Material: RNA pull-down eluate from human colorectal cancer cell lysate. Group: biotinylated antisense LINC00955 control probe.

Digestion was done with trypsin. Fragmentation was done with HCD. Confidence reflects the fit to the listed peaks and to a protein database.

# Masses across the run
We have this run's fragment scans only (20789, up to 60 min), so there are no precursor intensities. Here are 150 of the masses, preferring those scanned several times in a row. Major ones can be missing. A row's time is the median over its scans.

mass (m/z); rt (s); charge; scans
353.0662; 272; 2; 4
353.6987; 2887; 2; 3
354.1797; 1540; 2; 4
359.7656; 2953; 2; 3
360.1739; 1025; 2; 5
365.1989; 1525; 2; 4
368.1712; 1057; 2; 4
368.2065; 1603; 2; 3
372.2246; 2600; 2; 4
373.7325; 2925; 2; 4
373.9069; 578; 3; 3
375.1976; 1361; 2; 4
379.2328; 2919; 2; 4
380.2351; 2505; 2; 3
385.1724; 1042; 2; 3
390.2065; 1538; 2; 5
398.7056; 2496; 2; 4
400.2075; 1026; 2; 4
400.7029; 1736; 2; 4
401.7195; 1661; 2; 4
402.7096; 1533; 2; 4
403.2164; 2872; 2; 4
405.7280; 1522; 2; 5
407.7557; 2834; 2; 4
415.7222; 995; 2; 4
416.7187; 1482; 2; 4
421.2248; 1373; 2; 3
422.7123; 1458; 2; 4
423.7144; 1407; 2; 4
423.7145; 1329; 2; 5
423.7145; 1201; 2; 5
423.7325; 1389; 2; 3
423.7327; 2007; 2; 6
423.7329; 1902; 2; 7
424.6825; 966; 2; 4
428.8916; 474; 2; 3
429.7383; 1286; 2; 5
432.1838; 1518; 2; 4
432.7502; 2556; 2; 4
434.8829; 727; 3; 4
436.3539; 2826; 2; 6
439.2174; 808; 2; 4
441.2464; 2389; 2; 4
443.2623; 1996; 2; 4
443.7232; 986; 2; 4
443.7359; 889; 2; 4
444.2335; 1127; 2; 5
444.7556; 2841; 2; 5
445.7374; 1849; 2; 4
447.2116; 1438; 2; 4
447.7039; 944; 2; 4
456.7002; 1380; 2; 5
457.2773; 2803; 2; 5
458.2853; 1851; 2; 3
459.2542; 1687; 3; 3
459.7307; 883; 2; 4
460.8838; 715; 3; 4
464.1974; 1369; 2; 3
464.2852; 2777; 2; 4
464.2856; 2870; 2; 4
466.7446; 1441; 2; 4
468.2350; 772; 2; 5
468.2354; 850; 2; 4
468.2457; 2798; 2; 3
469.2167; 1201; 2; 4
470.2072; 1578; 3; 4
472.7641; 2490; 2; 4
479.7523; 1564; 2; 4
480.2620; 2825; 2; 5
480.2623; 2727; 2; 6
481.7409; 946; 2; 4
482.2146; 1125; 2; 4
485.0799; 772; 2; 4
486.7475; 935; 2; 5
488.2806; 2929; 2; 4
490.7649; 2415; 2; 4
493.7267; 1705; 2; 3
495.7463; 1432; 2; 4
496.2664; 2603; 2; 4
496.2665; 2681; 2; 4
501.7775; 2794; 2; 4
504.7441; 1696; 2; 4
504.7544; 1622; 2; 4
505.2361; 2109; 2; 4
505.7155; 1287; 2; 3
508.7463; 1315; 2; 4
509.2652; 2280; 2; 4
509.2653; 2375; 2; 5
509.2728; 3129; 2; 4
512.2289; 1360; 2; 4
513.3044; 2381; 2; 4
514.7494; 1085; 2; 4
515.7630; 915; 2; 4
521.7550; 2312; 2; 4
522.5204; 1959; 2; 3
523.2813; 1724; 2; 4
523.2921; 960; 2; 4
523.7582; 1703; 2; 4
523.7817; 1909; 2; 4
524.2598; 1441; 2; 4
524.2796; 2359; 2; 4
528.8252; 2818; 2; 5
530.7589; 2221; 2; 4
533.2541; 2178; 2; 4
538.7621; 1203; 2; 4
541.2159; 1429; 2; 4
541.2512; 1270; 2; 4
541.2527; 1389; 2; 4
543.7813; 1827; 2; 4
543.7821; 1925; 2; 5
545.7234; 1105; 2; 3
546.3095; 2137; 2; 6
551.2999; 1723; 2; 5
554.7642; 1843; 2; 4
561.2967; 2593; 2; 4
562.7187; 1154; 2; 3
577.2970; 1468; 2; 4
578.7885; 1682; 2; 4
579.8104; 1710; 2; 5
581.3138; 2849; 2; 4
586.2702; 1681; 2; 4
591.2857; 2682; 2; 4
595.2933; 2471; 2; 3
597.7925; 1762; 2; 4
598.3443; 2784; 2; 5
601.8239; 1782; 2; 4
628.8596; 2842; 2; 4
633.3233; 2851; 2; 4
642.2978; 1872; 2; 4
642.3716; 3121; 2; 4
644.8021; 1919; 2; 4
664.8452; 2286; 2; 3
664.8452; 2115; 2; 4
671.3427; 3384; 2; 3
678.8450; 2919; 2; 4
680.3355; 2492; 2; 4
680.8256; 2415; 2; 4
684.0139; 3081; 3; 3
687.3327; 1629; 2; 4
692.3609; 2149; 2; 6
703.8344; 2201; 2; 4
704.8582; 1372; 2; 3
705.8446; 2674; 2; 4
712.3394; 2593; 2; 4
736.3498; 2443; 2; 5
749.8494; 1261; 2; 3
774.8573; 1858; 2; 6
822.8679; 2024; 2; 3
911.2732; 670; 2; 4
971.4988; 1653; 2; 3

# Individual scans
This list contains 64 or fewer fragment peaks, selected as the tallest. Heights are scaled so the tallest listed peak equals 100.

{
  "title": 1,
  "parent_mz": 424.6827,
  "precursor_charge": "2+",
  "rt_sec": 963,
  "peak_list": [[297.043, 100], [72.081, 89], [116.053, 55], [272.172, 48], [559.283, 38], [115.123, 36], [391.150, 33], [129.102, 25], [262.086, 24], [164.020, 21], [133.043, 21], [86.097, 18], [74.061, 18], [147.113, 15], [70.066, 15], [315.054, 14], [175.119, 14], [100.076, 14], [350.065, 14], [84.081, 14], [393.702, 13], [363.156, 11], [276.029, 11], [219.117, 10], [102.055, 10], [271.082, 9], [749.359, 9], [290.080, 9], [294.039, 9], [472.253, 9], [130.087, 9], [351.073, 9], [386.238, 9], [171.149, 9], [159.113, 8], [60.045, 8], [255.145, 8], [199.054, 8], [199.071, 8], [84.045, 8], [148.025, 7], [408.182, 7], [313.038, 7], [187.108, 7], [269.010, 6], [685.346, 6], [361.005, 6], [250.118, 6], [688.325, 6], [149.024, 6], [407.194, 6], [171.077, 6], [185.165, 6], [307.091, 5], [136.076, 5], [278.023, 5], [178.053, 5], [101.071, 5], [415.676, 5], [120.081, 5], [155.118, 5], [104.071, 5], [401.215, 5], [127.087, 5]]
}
Proposed peptide: C(+57.02)ESAEPR
Confidence: firm
Competing matches: none in contention
Peak annotations: imm. S 60.045 | imm. P 70.066 | imm. E-H2O 84.045 | imm. E 102.055 | a1 133.043 | y1 175.119 | y2-NH3 255.145 | a2 262.086 | y2 272.172 | b2 290.080 | y3 401.215 | p-H2O++ 415.676 | y4 472.253 | y5 559.283 | y6 688.325

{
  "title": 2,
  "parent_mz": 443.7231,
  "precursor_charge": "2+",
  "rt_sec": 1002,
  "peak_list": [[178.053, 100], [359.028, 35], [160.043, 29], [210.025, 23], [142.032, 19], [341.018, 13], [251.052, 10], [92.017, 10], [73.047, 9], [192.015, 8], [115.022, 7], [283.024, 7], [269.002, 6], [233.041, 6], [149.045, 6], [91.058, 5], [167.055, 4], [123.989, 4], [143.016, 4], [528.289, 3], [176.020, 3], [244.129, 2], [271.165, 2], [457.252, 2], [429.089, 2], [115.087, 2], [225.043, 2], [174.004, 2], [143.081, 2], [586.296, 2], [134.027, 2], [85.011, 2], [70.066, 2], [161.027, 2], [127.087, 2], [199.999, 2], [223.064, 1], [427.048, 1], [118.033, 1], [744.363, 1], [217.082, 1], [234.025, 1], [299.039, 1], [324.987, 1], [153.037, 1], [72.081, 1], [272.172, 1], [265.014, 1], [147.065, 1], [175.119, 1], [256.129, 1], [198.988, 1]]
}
Proposed peptide: AASEAGGPAR
Confidence: good
Competing matches: none in contention
Peak annotations: imm. P 70.066 | a2 115.087 | b2 143.081 | y1 175.119 | y5 457.252 | y6 528.289 | y8 744.363

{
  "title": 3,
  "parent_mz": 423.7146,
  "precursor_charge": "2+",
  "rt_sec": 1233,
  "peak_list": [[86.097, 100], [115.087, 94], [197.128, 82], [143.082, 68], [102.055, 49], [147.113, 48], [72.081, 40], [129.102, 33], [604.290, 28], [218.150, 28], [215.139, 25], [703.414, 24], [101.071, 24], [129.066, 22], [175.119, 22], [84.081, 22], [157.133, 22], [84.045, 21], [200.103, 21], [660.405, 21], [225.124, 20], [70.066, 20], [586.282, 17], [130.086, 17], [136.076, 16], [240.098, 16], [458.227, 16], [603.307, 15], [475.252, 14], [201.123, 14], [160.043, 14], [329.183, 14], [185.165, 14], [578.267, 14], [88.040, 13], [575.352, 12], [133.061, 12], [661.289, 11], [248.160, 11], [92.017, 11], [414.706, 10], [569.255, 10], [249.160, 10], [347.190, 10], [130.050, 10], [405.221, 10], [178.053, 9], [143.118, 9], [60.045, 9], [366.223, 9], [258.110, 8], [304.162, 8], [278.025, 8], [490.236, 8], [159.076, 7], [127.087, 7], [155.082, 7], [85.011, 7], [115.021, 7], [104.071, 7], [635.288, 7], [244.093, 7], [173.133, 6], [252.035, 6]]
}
Proposed peptide: ELEQEAK
Confidence: firm
Competing matches: none in contention
Peak annotations: imm. E-H2O 84.045 | imm. K-NH3 84.081 | imm. L/I 86.097 | imm. Q 101.071 | a1 102.055 | y1-H2O 129.102 | y1-NH3 130.086 | y1 147.113 | y2-NH3 201.123 | a2 215.139 | y2 218.150 | b2-H2O 225.124 | y3-H2O 329.183 | y3 347.190 | p-H2O++ 414.706 | y4-NH3 458.227 | y4 475.252 | y5-H2O 586.282 | y5 604.290

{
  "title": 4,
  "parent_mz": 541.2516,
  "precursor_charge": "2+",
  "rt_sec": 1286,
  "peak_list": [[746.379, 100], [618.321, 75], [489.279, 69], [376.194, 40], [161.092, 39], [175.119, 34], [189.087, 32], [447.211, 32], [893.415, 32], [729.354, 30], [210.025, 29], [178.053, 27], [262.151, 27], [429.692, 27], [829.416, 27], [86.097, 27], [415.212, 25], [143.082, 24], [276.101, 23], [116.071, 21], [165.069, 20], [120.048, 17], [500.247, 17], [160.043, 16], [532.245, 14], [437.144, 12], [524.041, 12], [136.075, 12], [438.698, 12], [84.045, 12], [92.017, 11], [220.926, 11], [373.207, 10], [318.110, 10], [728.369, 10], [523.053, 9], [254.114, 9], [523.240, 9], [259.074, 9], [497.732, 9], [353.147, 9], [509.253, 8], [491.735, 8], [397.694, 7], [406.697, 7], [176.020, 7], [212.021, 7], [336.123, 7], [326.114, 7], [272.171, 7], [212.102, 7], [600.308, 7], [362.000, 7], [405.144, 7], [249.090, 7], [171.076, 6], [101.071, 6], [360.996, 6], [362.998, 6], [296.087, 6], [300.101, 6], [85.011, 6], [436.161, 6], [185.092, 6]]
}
Proposed peptide: STM(+15.99)QELNSR
Confidence: firm
Competing matches: none in contention
Peak annotations: imm. E-H2O 84.045 | imm. L/I 86.097 | imm. Q 101.071 | a2 161.092 | b2-H2O 171.076 | y1 175.119 | b2 189.087 | internal TM(+15.99) 249.090 | y2 262.151 | internal M(+15.99)Q 276.101 | b3-H2O 318.110 | b3 336.123 | y3 376.194 | internal M(+15.99)QE 405.144 | y7-CH4SO++ 415.212 | y7-NH3++ 438.698 | y7++ 447.211 | y4 489.279 | y8++ 497.732 | p-CH4SO++ 509.253 | p-H2O++ 532.245 | y5-H2O 600.308 | y5 618.321 | y6-H2O 728.369 | y6-NH3 729.354 | y6 746.379 | y7-CH4SO 829.416 | y7 893.415

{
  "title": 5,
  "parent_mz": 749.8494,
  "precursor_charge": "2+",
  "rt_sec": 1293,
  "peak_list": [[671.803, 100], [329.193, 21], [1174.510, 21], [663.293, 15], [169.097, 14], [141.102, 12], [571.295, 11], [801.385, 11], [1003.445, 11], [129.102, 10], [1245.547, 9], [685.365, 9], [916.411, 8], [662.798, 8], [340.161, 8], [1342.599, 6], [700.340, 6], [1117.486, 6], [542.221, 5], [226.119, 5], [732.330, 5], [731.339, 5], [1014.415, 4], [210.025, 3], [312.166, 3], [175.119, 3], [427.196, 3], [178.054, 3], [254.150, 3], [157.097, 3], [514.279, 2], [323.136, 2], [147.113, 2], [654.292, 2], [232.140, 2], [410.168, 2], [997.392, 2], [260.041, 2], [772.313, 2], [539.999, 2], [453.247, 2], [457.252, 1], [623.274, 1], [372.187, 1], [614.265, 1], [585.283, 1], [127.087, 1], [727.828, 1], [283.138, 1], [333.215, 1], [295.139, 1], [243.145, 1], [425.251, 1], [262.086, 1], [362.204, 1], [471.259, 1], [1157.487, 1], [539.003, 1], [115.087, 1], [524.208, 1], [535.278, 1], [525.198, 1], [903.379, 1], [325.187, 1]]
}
Proposed peptide: GVPAGNSDTEGGQPGR
Confidence: firm
Competing matches: none in contention
Peak annotations: a2 129.102 | internal PA-CO 141.102 | b2 157.097 | internal PA 169.097 | y1 175.119 | internal QP 226.119 | y2 232.140 | b3 254.150 | internal GQP 283.138 | y3-NH3 312.166 | b4 325.187 | y3 329.193 | internal PAGN 340.161 | internal PAGNS 427.196 | y4 457.252 | y5 514.279 | internal PAGNSD 542.221 | y6 571.295 | y13-H2O++ 614.265 | y13++ 623.274 | y14-H2O++ 662.798 | y14-NH3++ 663.293 | y14++ 671.803 | y7 700.340 | y8 801.385 | y9 916.411 | y10 1003.445 | y11 1117.486 | y12-NH3 1157.487 | y12 1174.510 | y13 1245.547 | y14 1342.599

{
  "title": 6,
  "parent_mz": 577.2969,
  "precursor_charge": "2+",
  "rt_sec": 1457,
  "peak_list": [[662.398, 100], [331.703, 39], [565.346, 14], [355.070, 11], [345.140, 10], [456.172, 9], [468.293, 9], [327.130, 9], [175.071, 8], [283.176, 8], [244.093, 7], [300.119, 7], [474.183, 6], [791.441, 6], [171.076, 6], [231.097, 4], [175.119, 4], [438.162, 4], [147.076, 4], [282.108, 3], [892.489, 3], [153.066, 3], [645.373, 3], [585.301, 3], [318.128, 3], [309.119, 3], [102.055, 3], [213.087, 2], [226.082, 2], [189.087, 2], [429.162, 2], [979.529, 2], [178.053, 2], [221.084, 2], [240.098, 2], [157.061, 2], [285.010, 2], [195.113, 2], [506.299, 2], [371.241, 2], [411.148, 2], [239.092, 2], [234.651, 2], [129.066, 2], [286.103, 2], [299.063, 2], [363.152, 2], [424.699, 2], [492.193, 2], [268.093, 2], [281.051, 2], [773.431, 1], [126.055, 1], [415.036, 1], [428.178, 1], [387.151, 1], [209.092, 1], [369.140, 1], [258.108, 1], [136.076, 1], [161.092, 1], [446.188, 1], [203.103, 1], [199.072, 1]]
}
Proposed peptide: SSSTEPPPPVR
Confidence: firm
Competing matches: none in contention
Peak annotations: imm. E 102.055 | a2 147.076 | b2-H2O 157.061 | internal ST-CO 161.092 | internal ST-H2O 171.076 | b2 175.071 | y1 175.119 | internal ST 189.087 | internal PP 195.113 | internal TE-CO 203.103 | internal TE-H2O 213.087 | internal TE 231.097 | b3-H2O 244.093 | y5++ 283.176 | internal STE-H2O 300.119 | internal STE 318.128 | y6++ 331.703 | b4-H2O 345.140 | b4 363.152 | y3 371.241 | y4 468.293 | b5-H2O 474.183 | b5 492.193 | y5 565.346 | y6-NH3 645.373 | y6 662.398 | y7-H2O 773.431 | y7 791.441 | y8 892.489 | y9 979.529

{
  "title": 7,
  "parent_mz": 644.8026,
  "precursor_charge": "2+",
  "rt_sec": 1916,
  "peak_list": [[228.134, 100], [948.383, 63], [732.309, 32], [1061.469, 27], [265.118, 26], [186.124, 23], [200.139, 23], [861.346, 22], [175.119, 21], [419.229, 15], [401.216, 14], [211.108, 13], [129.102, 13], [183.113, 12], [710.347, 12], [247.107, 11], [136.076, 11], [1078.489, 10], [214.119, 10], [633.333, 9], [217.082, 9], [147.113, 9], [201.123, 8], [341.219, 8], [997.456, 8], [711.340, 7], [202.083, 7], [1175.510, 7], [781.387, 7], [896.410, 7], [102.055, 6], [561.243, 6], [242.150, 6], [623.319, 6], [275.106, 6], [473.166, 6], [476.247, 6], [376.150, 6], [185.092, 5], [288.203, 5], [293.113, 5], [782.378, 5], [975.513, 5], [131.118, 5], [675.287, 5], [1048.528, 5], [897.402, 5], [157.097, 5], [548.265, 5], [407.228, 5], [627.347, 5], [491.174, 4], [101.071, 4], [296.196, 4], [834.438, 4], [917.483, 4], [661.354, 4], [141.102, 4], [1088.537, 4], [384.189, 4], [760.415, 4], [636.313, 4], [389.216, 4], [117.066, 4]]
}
Proposed peptide: INISEGNC(+57.02)PER
Confidence: firm
Competing matches: none in contention
Peak annotations: imm. E 102.055 | y1 175.119 | internal IS-H2O 183.113 | a2 200.139 | internal IS 201.123 | b2-NH3 211.108 | internal SE 217.082 | b2 228.134 | b3 341.219 | y3-NH3 384.189 | y3 401.216 | y4 561.243 | y5 675.287 | b7-H2O 710.347 | y6 732.309 | y7 861.346 | y8 948.383 | y9 1061.469 | y10 1175.510

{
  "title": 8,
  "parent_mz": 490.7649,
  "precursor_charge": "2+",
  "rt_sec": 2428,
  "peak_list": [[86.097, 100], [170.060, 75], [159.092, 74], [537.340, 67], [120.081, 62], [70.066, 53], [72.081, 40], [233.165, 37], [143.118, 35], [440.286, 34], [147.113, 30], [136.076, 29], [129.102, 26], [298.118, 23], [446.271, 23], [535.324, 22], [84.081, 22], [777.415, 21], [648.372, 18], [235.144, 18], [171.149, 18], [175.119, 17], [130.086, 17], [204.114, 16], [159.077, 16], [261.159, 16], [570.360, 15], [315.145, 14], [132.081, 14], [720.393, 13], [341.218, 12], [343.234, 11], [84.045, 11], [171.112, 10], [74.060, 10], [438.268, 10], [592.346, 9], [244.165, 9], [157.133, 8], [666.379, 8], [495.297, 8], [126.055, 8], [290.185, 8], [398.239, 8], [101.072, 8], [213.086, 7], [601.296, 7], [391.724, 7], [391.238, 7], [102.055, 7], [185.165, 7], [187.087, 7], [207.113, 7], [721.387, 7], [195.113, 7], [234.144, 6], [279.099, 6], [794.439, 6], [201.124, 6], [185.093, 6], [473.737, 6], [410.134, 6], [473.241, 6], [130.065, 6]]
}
Proposed peptide: WQEPPPVK
Confidence: firm
Competing matches: none in contention
Peak annotations: imm. P 70.066 | imm. V 72.081 | imm. E-H2O 84.045 | imm. K-NH3 84.081 | imm. Q 101.072 | imm. E 102.055 | y1-H2O 129.102 | y1-NH3 130.086 | y1 147.113 | imm. W 159.092 | b2-NH3 298.118 | b2 315.145 | y3 343.234 | y4 440.286 | y5 537.340 | y6-H2O 648.372 | y6 666.379 | y7-NH3 777.415 | y7 794.439

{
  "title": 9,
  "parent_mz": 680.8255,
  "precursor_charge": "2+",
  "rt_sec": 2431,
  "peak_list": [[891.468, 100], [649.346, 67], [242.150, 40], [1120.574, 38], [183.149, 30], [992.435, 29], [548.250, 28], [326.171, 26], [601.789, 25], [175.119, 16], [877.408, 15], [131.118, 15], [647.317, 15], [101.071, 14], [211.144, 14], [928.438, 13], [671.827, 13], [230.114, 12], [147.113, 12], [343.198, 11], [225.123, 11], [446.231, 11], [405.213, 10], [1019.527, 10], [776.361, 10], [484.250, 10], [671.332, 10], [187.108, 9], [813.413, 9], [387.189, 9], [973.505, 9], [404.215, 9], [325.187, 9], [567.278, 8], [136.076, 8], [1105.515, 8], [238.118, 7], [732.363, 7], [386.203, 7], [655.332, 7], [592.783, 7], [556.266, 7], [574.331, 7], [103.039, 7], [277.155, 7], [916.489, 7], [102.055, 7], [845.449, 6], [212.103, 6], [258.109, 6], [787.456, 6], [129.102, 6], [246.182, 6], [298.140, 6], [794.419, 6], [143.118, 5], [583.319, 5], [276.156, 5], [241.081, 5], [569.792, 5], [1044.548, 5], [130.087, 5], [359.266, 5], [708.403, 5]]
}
Proposed peptide: GTPLDTEVPM(+15.99)ER
Confidence: firm
Competing matches: none in contention
Peak annotations: imm. E 102.055 | y1 175.119 | b3-H2O 238.118 | internal PLD 326.171 | y4-CH4SO 484.250 | y4 548.250 | b6-H2O 567.278 | y10-CH4SO++ 569.792 | y5-CH4SO 583.319 | y10-H2O++ 592.783 | y10++ 601.789 | y5 647.317 | internal PLDTEV 655.332 | y6 776.361 | y7-CH4SO 813.413 | y7 877.408 | y8-CH4SO 928.438 | y8 992.435 | y9 1105.515
Probably co-isolated: IQTQPGYANTLR/2 at m/z 681.36, with b2 242.150 | b3 343.198 | y5 574.331 | y7 794.419 | y8 891.468 | y9 1019.527 | y10 1120.574

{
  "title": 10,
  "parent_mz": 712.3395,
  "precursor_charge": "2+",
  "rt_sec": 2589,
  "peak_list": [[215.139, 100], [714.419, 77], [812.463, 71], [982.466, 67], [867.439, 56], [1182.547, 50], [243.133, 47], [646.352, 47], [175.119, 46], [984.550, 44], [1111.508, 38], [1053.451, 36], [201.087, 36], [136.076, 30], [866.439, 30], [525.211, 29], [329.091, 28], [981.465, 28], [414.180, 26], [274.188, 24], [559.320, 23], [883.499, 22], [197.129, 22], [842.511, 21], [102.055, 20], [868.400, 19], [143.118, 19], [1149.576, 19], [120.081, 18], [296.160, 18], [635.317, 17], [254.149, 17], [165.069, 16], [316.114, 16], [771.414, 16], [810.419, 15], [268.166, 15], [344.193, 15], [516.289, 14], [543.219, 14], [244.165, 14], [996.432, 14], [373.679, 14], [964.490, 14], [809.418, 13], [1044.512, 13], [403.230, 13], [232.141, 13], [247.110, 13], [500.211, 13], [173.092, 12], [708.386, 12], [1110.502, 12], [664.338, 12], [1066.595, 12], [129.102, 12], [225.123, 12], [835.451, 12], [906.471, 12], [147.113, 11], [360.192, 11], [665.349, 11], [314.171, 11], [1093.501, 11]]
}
Proposed peptide: ELAEDGYSGVEVR
Confidence: firm
Competing matches: none in contention
Peak annotations: a1 102.055 | imm. Y 136.076 | y1 175.119 | a2 215.139 | b2-H2O 225.123 | b2 243.133 | y2 274.188 | b3-H2O 296.160 | b3 314.171 | internal AED 316.114 | y3 403.230 | y5 559.320 | y6 646.352 | y7 809.418 | y8 866.439 | y9 981.465 | y10 1110.502

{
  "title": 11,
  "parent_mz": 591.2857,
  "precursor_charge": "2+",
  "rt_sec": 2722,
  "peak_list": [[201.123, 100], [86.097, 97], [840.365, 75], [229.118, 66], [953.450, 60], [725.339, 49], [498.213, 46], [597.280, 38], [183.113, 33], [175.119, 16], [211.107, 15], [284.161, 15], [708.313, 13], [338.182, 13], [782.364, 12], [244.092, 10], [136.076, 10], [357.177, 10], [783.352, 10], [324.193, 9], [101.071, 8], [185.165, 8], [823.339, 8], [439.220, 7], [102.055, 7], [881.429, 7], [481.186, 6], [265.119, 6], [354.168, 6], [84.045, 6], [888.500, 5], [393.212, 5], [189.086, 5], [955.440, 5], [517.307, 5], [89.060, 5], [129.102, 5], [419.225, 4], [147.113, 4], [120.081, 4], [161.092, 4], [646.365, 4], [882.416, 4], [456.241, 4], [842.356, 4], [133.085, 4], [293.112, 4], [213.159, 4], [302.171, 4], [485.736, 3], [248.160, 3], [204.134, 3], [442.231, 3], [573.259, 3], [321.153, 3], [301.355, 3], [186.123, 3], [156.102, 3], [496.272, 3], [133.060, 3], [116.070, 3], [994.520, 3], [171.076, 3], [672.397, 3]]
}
Proposed peptide: EVLDQVC(+57.02)YR
Confidence: firm
Competing matches: none in contention
Peak annotations: imm. E-H2O 84.045 | imm. L/I 86.097 | imm. Q 101.071 | a1 102.055 | imm. Y 136.076 | y1 175.119 | internal VL-CO 185.165 | a2 201.123 | b2-H2O 211.107 | internal VL 213.159 | b2 229.118 | internal DQ 244.092 | y2-NH3 321.153 | b3-H2O 324.193 | y2 338.182 | internal LDQ 357.177 | b4-H2O 439.220 | y3-NH3 481.186 | y3 498.213 | y4 597.280 | y5-NH3 708.313 | y5 725.339 | y6-NH3 823.339 | y6 840.365 | y7 953.450

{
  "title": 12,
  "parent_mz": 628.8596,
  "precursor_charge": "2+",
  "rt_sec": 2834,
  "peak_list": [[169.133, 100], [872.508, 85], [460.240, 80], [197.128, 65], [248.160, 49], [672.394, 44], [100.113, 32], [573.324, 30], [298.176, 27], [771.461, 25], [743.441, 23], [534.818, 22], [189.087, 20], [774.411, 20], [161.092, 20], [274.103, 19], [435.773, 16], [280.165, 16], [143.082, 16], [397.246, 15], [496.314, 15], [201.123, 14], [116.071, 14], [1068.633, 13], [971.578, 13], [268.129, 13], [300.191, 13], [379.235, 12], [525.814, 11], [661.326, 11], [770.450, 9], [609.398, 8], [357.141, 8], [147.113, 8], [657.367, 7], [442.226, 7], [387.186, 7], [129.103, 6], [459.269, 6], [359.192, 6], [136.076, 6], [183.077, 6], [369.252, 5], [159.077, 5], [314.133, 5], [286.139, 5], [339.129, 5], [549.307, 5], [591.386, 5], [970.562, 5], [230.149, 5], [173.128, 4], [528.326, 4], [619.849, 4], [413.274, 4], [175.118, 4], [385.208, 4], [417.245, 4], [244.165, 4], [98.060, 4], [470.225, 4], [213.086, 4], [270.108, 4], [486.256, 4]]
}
Proposed peptide: STPVTVVLPDTK
Confidence: firm
Competing matches: none in contention
Peak annotations: y1-H2O 129.103 | y1 147.113 | a2 161.092 | internal PV-CO 169.133 | internal VT-CO 173.128 | b2 189.087 | internal PV 197.128 | internal VT 201.123 | internal PD 213.086 | y2-H2O 230.149 | y2 248.160 | b3-H2O 268.129 | internal TPV-H2O 280.165 | b3 286.139 | internal TPV 298.176 | internal VTV 300.191 | internal PDT 314.133 | b4 385.208 | internal PVTV 397.246 | internal TVVL 413.274 | y4-H2O 442.226 | y4 460.240 | b5 486.256 | internal PVTVV 496.314 | y10-H2O++ 525.814 | y10++ 534.818 | y5 573.324 | internal PVTVVL 609.398 | p-H2O++ 619.849 | y6 672.394 | y7 771.461 | y8 872.508 | y9 971.578 | y10 1068.633

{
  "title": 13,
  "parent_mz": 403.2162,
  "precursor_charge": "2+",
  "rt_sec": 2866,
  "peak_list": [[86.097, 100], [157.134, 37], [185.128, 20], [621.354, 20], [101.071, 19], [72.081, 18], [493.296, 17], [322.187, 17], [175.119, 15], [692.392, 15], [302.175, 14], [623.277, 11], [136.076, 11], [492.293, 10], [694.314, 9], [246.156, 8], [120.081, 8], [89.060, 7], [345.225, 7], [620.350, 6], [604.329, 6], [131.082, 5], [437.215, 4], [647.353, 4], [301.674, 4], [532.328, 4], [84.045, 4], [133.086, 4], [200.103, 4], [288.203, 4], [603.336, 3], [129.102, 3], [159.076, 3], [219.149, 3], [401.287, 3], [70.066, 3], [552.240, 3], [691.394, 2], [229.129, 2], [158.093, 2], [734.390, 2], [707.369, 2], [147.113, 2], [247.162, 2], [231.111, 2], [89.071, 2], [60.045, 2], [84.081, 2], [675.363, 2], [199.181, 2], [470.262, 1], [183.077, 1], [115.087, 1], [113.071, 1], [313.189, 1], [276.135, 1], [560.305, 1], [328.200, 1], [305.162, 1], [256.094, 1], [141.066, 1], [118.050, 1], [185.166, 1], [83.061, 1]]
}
Proposed peptide: ASDMLIR
Confidence: firm
Competing matches: none in contention
Peak annotations: imm. S 60.045 | imm. L/I 86.097 | a2 131.082 | b2-H2O 141.066 | y1-NH3 158.093 | b2 159.076 | y1 175.119 | b3-H2O 256.094 | y2 288.203 | y3 401.287 | y4 532.328 | y5 647.353 | y6 734.390
Probably co-isolated: LAQFVAR/2 at m/z 402.74, with b2 185.128 | y2 246.156 | b3 313.189 | y3 345.225 | y4 492.293 | y5 620.350

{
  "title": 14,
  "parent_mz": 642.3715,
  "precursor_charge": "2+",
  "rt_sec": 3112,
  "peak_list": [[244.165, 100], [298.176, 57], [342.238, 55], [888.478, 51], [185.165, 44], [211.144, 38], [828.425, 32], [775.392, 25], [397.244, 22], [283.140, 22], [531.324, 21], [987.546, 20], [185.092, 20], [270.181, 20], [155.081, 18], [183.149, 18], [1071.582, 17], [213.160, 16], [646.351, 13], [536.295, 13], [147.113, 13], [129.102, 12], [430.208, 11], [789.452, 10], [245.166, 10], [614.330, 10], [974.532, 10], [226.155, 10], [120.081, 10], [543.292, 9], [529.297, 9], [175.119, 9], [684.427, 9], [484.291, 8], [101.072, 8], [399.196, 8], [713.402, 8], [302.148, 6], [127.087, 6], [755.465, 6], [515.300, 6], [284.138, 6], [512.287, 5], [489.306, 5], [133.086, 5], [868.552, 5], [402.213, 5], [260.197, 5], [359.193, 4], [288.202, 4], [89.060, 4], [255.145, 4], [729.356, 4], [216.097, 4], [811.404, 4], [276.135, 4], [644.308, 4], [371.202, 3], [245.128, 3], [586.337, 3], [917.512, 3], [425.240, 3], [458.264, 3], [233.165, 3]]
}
Proposed peptide: IVPGQFLAVDPK
Confidence: firm
Competing matches: none in contention
Peak annotations: imm. Q 101.072 | imm. F 120.081 | y1-H2O 129.102 | y1 147.113 | a2 185.165 | b2 213.160 | y2-H2O 226.155 | y2 244.165 | internal PGQ 283.140 | y3 359.193 | internal PGQF 430.208 | y4 458.264 | y5 529.297 | y10++ 536.295 | internal PGQFL 543.292 | internal PGQFLA 614.330 | y7 789.452 | y8 917.512 | y9 974.532 | y10 1071.582

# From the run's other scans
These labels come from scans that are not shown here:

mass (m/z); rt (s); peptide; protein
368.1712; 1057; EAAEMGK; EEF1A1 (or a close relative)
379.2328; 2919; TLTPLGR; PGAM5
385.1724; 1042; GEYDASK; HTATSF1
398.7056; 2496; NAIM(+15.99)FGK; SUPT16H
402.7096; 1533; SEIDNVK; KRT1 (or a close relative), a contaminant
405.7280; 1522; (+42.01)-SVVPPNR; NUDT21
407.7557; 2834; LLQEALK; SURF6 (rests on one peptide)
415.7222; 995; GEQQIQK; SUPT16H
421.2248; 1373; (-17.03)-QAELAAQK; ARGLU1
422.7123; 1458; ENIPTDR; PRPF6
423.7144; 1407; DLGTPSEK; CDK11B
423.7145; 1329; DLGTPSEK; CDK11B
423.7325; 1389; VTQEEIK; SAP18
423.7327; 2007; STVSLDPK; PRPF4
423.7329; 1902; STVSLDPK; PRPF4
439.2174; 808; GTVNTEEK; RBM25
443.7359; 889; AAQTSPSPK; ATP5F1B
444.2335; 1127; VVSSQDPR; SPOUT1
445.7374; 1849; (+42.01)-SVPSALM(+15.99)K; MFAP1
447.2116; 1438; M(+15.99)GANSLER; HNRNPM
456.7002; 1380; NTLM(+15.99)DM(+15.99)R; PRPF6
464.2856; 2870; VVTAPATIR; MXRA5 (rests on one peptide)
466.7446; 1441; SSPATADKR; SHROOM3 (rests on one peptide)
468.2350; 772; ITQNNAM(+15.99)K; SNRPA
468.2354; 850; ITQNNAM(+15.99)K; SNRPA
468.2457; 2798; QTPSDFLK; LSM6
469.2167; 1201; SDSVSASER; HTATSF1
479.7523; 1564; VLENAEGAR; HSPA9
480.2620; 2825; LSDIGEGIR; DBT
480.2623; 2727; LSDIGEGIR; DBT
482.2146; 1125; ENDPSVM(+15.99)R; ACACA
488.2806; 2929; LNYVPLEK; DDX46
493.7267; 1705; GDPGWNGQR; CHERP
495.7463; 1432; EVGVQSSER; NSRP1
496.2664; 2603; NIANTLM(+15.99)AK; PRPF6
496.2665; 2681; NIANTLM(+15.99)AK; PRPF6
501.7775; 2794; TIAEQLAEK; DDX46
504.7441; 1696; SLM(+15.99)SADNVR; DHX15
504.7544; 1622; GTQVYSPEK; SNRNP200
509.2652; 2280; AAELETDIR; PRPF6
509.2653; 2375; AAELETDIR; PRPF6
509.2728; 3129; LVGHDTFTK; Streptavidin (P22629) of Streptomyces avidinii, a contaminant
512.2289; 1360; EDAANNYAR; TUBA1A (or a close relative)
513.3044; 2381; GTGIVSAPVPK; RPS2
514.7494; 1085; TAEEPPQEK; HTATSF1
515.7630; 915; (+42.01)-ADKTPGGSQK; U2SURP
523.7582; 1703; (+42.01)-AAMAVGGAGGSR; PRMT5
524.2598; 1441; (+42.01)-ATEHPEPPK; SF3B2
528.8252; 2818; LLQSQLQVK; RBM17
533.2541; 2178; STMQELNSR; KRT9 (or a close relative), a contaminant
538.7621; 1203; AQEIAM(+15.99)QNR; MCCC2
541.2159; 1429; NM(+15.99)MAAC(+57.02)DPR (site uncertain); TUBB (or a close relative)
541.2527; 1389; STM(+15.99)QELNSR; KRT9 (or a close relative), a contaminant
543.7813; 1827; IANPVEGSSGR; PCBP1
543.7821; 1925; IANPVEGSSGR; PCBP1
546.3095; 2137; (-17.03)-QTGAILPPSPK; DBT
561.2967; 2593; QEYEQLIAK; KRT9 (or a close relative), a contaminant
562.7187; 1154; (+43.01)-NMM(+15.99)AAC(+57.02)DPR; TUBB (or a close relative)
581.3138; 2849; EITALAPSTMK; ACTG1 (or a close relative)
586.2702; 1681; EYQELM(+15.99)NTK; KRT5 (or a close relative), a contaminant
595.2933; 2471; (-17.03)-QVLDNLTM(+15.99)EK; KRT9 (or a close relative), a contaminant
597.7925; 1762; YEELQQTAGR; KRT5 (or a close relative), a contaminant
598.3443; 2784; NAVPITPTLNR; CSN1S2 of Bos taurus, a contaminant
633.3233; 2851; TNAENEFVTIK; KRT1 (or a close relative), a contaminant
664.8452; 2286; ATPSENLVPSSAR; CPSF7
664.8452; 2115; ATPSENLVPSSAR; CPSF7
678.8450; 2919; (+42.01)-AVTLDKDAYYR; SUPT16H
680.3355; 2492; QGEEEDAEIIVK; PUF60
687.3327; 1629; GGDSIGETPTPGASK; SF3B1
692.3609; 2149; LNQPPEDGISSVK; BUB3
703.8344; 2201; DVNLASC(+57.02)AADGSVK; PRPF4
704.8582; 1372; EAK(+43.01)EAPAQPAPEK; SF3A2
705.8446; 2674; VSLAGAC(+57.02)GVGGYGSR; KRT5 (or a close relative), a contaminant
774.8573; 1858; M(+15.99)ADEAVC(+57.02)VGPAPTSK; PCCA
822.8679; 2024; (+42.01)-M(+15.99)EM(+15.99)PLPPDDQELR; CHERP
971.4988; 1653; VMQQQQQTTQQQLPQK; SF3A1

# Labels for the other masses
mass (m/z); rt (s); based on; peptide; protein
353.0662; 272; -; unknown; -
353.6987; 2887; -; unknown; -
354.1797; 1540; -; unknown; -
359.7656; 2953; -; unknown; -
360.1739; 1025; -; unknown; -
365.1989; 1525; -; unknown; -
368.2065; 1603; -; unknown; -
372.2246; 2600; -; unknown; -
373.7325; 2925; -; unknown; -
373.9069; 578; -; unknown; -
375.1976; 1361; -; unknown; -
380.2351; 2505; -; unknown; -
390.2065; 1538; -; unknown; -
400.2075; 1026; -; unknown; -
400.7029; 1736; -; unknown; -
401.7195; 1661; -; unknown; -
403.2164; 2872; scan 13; ASDMLIR; RBM25
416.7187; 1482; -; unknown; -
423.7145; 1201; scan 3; ELEQEAK; MFAP1 (or a close relative)
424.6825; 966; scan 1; C(+57.02)ESAEPR; PRPF6
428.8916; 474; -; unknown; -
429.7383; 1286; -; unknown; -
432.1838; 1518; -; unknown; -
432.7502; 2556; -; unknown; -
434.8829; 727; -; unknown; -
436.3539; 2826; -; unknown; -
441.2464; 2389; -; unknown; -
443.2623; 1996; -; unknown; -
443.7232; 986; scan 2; AASEAGGPAR; IRS1
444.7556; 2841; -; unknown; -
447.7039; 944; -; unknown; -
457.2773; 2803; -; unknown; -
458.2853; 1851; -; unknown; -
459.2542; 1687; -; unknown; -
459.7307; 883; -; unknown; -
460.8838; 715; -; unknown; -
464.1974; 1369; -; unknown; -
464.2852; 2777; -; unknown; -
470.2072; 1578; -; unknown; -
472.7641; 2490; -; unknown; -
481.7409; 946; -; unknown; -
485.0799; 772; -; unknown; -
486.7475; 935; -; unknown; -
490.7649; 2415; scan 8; WQEPPPVK; PRPF31
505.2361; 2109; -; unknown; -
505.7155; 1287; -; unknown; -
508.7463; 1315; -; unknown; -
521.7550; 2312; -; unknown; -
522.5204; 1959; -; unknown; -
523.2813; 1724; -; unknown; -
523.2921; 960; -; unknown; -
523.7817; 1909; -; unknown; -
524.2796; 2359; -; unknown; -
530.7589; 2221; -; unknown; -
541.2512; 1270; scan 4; STM(+15.99)QELNSR; KRT9 (or a close relative), a contaminant
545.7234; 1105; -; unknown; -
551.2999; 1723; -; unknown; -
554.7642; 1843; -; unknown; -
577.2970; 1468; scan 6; SSSTEPPPPVR; CPSF7
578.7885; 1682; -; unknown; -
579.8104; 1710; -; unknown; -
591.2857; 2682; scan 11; EVLDQVC(+57.02)YR; SF3A1
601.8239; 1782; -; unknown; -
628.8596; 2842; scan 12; STPVTVVLPDTK; EFTUD2
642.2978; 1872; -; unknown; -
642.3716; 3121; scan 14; IVPGQFLAVDPK; SF3B3
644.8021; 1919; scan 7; INISEGNC(+57.02)PER; PCBP1 (or a close relative)
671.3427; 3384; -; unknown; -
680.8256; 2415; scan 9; GTPLDTEVPM(+15.99)ER; PC
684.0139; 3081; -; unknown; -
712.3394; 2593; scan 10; ELAEDGYSGVEVR; RPS3
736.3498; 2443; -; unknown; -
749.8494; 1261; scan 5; GVPAGNSDTEGGQPGR; ACIN1
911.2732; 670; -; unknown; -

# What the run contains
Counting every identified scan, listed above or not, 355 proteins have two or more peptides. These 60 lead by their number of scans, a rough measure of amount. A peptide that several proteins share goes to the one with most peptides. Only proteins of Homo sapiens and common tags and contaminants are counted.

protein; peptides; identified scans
Acetyl-CoA carboxylase 1 (ACACA, Q13085); 103; 349
Keratin, type II cytoskeletal 1 (KRT1, P04264), a common contaminant; 46; 254
Keratin, type I cytoskeletal 10 (KRT10, P13645), a common contaminant; 38; 246
Splicing factor 3A subunit 1 (SF3A1, Q15459); 41; 228
Splicing factor 3B subunit 3 (SF3B3, Q15393); 46; 189
Splicing factor 3B subunit 2 (SF3B2, Q13435); 32; 179
Keratin, type I cytoskeletal 9 (KRT9, P35527), a common contaminant; 21; 178
Keratin, type II cytoskeletal 2 epidermal (KRT2, P35908), a common contaminant; 32; 173
RNA-binding protein 25 (RBM25, P49756); 34; 171
Splicing factor 45 (RBM17, Q96I25); 33; 163
Streptavidin (P22629, Streptomyces avidinii), a common contaminant; 19; 160
Pre-mRNA-processing factor 6 (PRPF6, O94906); 40; 155
116 kDa U5 small nuclear ribonucleoprotein component (EFTUD2, Q15029); 44; 152
ATP-dependent RNA helicase DHX15 (DHX15, O43143); 35; 144
U5 small nuclear ribonucleoprotein 200 kDa helicase (SNRNP200, O75643); 53; 143
Splicing factor 3B subunit 1 (SF3B1, O75533); 39; 141
Tubulin beta chain (TUBB, P07437); 25; 140
Calcium homeostasis endoplasmic reticulum protein (CHERP, Q8IWX8); 27; 136
Pyruvate carboxylase, mitochondrial (PC, P11498); 38; 134
Actin, cytoplasmic 2 (ACTG1, P63261) (or a close relative); 22; 134
Lipoamide acyltransferase component of branched-chain alpha-keto acid dehydrogenase complex, mitochondrial (DBT, P11182); 22; 134
Propionyl-CoA carboxylase alpha chain, mitochondrial (PCCA, P05165); 27; 116
Poly(U)-binding-splicing factor PUF60 (PUF60, Q9UHX1); 23; 115
Cleavage and polyadenylation specificity factor subunit 5 (NUDT21, O43809); 23; 109
Elongation factor 1-alpha 1 (EEF1A1, P68104) (or a close relative); 23; 107
Albumin (ALB, P02769, Bos taurus), a common contaminant; 24; 105
Splicing factor 3A subunit 3 (SF3A3, Q12874); 21; 103
FACT complex subunit SPT16 (SUPT16H, Q9Y5B9); 31; 100
Cleavage and polyadenylation specificity factor subunit 6 (CPSF6, Q16630); 20; 99
U4/U6 small nuclear ribonucleoprotein Prp31 (PRPF31, Q8WWY3); 21; 92
U1 small nuclear ribonucleoprotein A (SNRPA, P09012); 11; 81
Methylcrotonoyl-CoA carboxylase beta chain, mitochondrial (MCCC2, Q9HCC0); 19; 80
U4/U6 small nuclear ribonucleoprotein Prp4 (PRPF4, O43172); 21; 76
U4/U6 small nuclear ribonucleoprotein Prp3 (PRPF3, O43395); 17; 73
Splicing factor 3B subunit 6 (SF3B6, Q9Y3B4); 7; 72
Keratin, type II cytoskeletal 5 (KRT5, P13647), a common contaminant; 20; 69
U4/U6.U5 tri-snRNP-associated protein 1 (SART1, O43290); 19; 66
Heat shock cognate 71 kDa protein (HSPA8, P11142); 20; 65
Cleavage and polyadenylation specificity factor subunit 7 (CPSF7, Q8N684); 13; 64
U2 small nuclear ribonucleoprotein A' (SNRPA1, P09661); 17; 63
Propionyl-CoA carboxylase beta chain, mitochondrial (PCCB, P05166); 19; 61
Trypsin (P00761, Sus scrofa), a common contaminant; 7; 61
17S U2 SnRNP complex component HTATSF1 (HTATSF1, O43719); 20; 59
Cyclin-dependent kinase 11A (CDK11A, Q9UQ88); 26; 58
PHD finger-like domain-containing protein 5A (PHF5A, Q7RTV0); 9; 58
Microfibrillar-associated protein 1 (MFAP1, P55081); 12; 55
Myosin-9 (MYH9, P35579); 32; 54
Tubulin alpha-1A chain (TUBA1A, Q71U36) (or a close relative); 18; 54
CCHC-type zinc finger nucleic acid binding protein (CNBP, P62633); 9; 54
Small ribosomal subunit protein uS3 (RPS3, P23396); 19; 53
Nuclear speckle splicing regulatory protein 1 (NSRP1, Q9H0G5); 13; 53
Small nuclear ribonucleoprotein Sm D2 (SNRPD2, P62316); 6; 52
Protein arginine N-methyltransferase 5 (PRMT5, O14744); 18; 51
Pre-mRNA-processing-splicing factor 8 (PRPF8, Q6P2Q9); 31; 50
Splicing factor 3A subunit 2 (SF3A2, Q15428); 15; 50
Pre-mRNA-processing factor 40 homolog A (PRPF40A, O75400); 14; 49
Keratin, type I cytoskeletal 14 (KRT14, P02533), a common contaminant; 13; 49
Poly(rC)-binding protein 1 (PCBP1, Q15365); 8; 49
Small nuclear ribonucleoprotein-associated proteins B and B' (SNRPB, P14678); 9; 47
Pre-mRNA 3'-end-processing factor FIP1 (FIP1L1, Q6UN15); 12; 46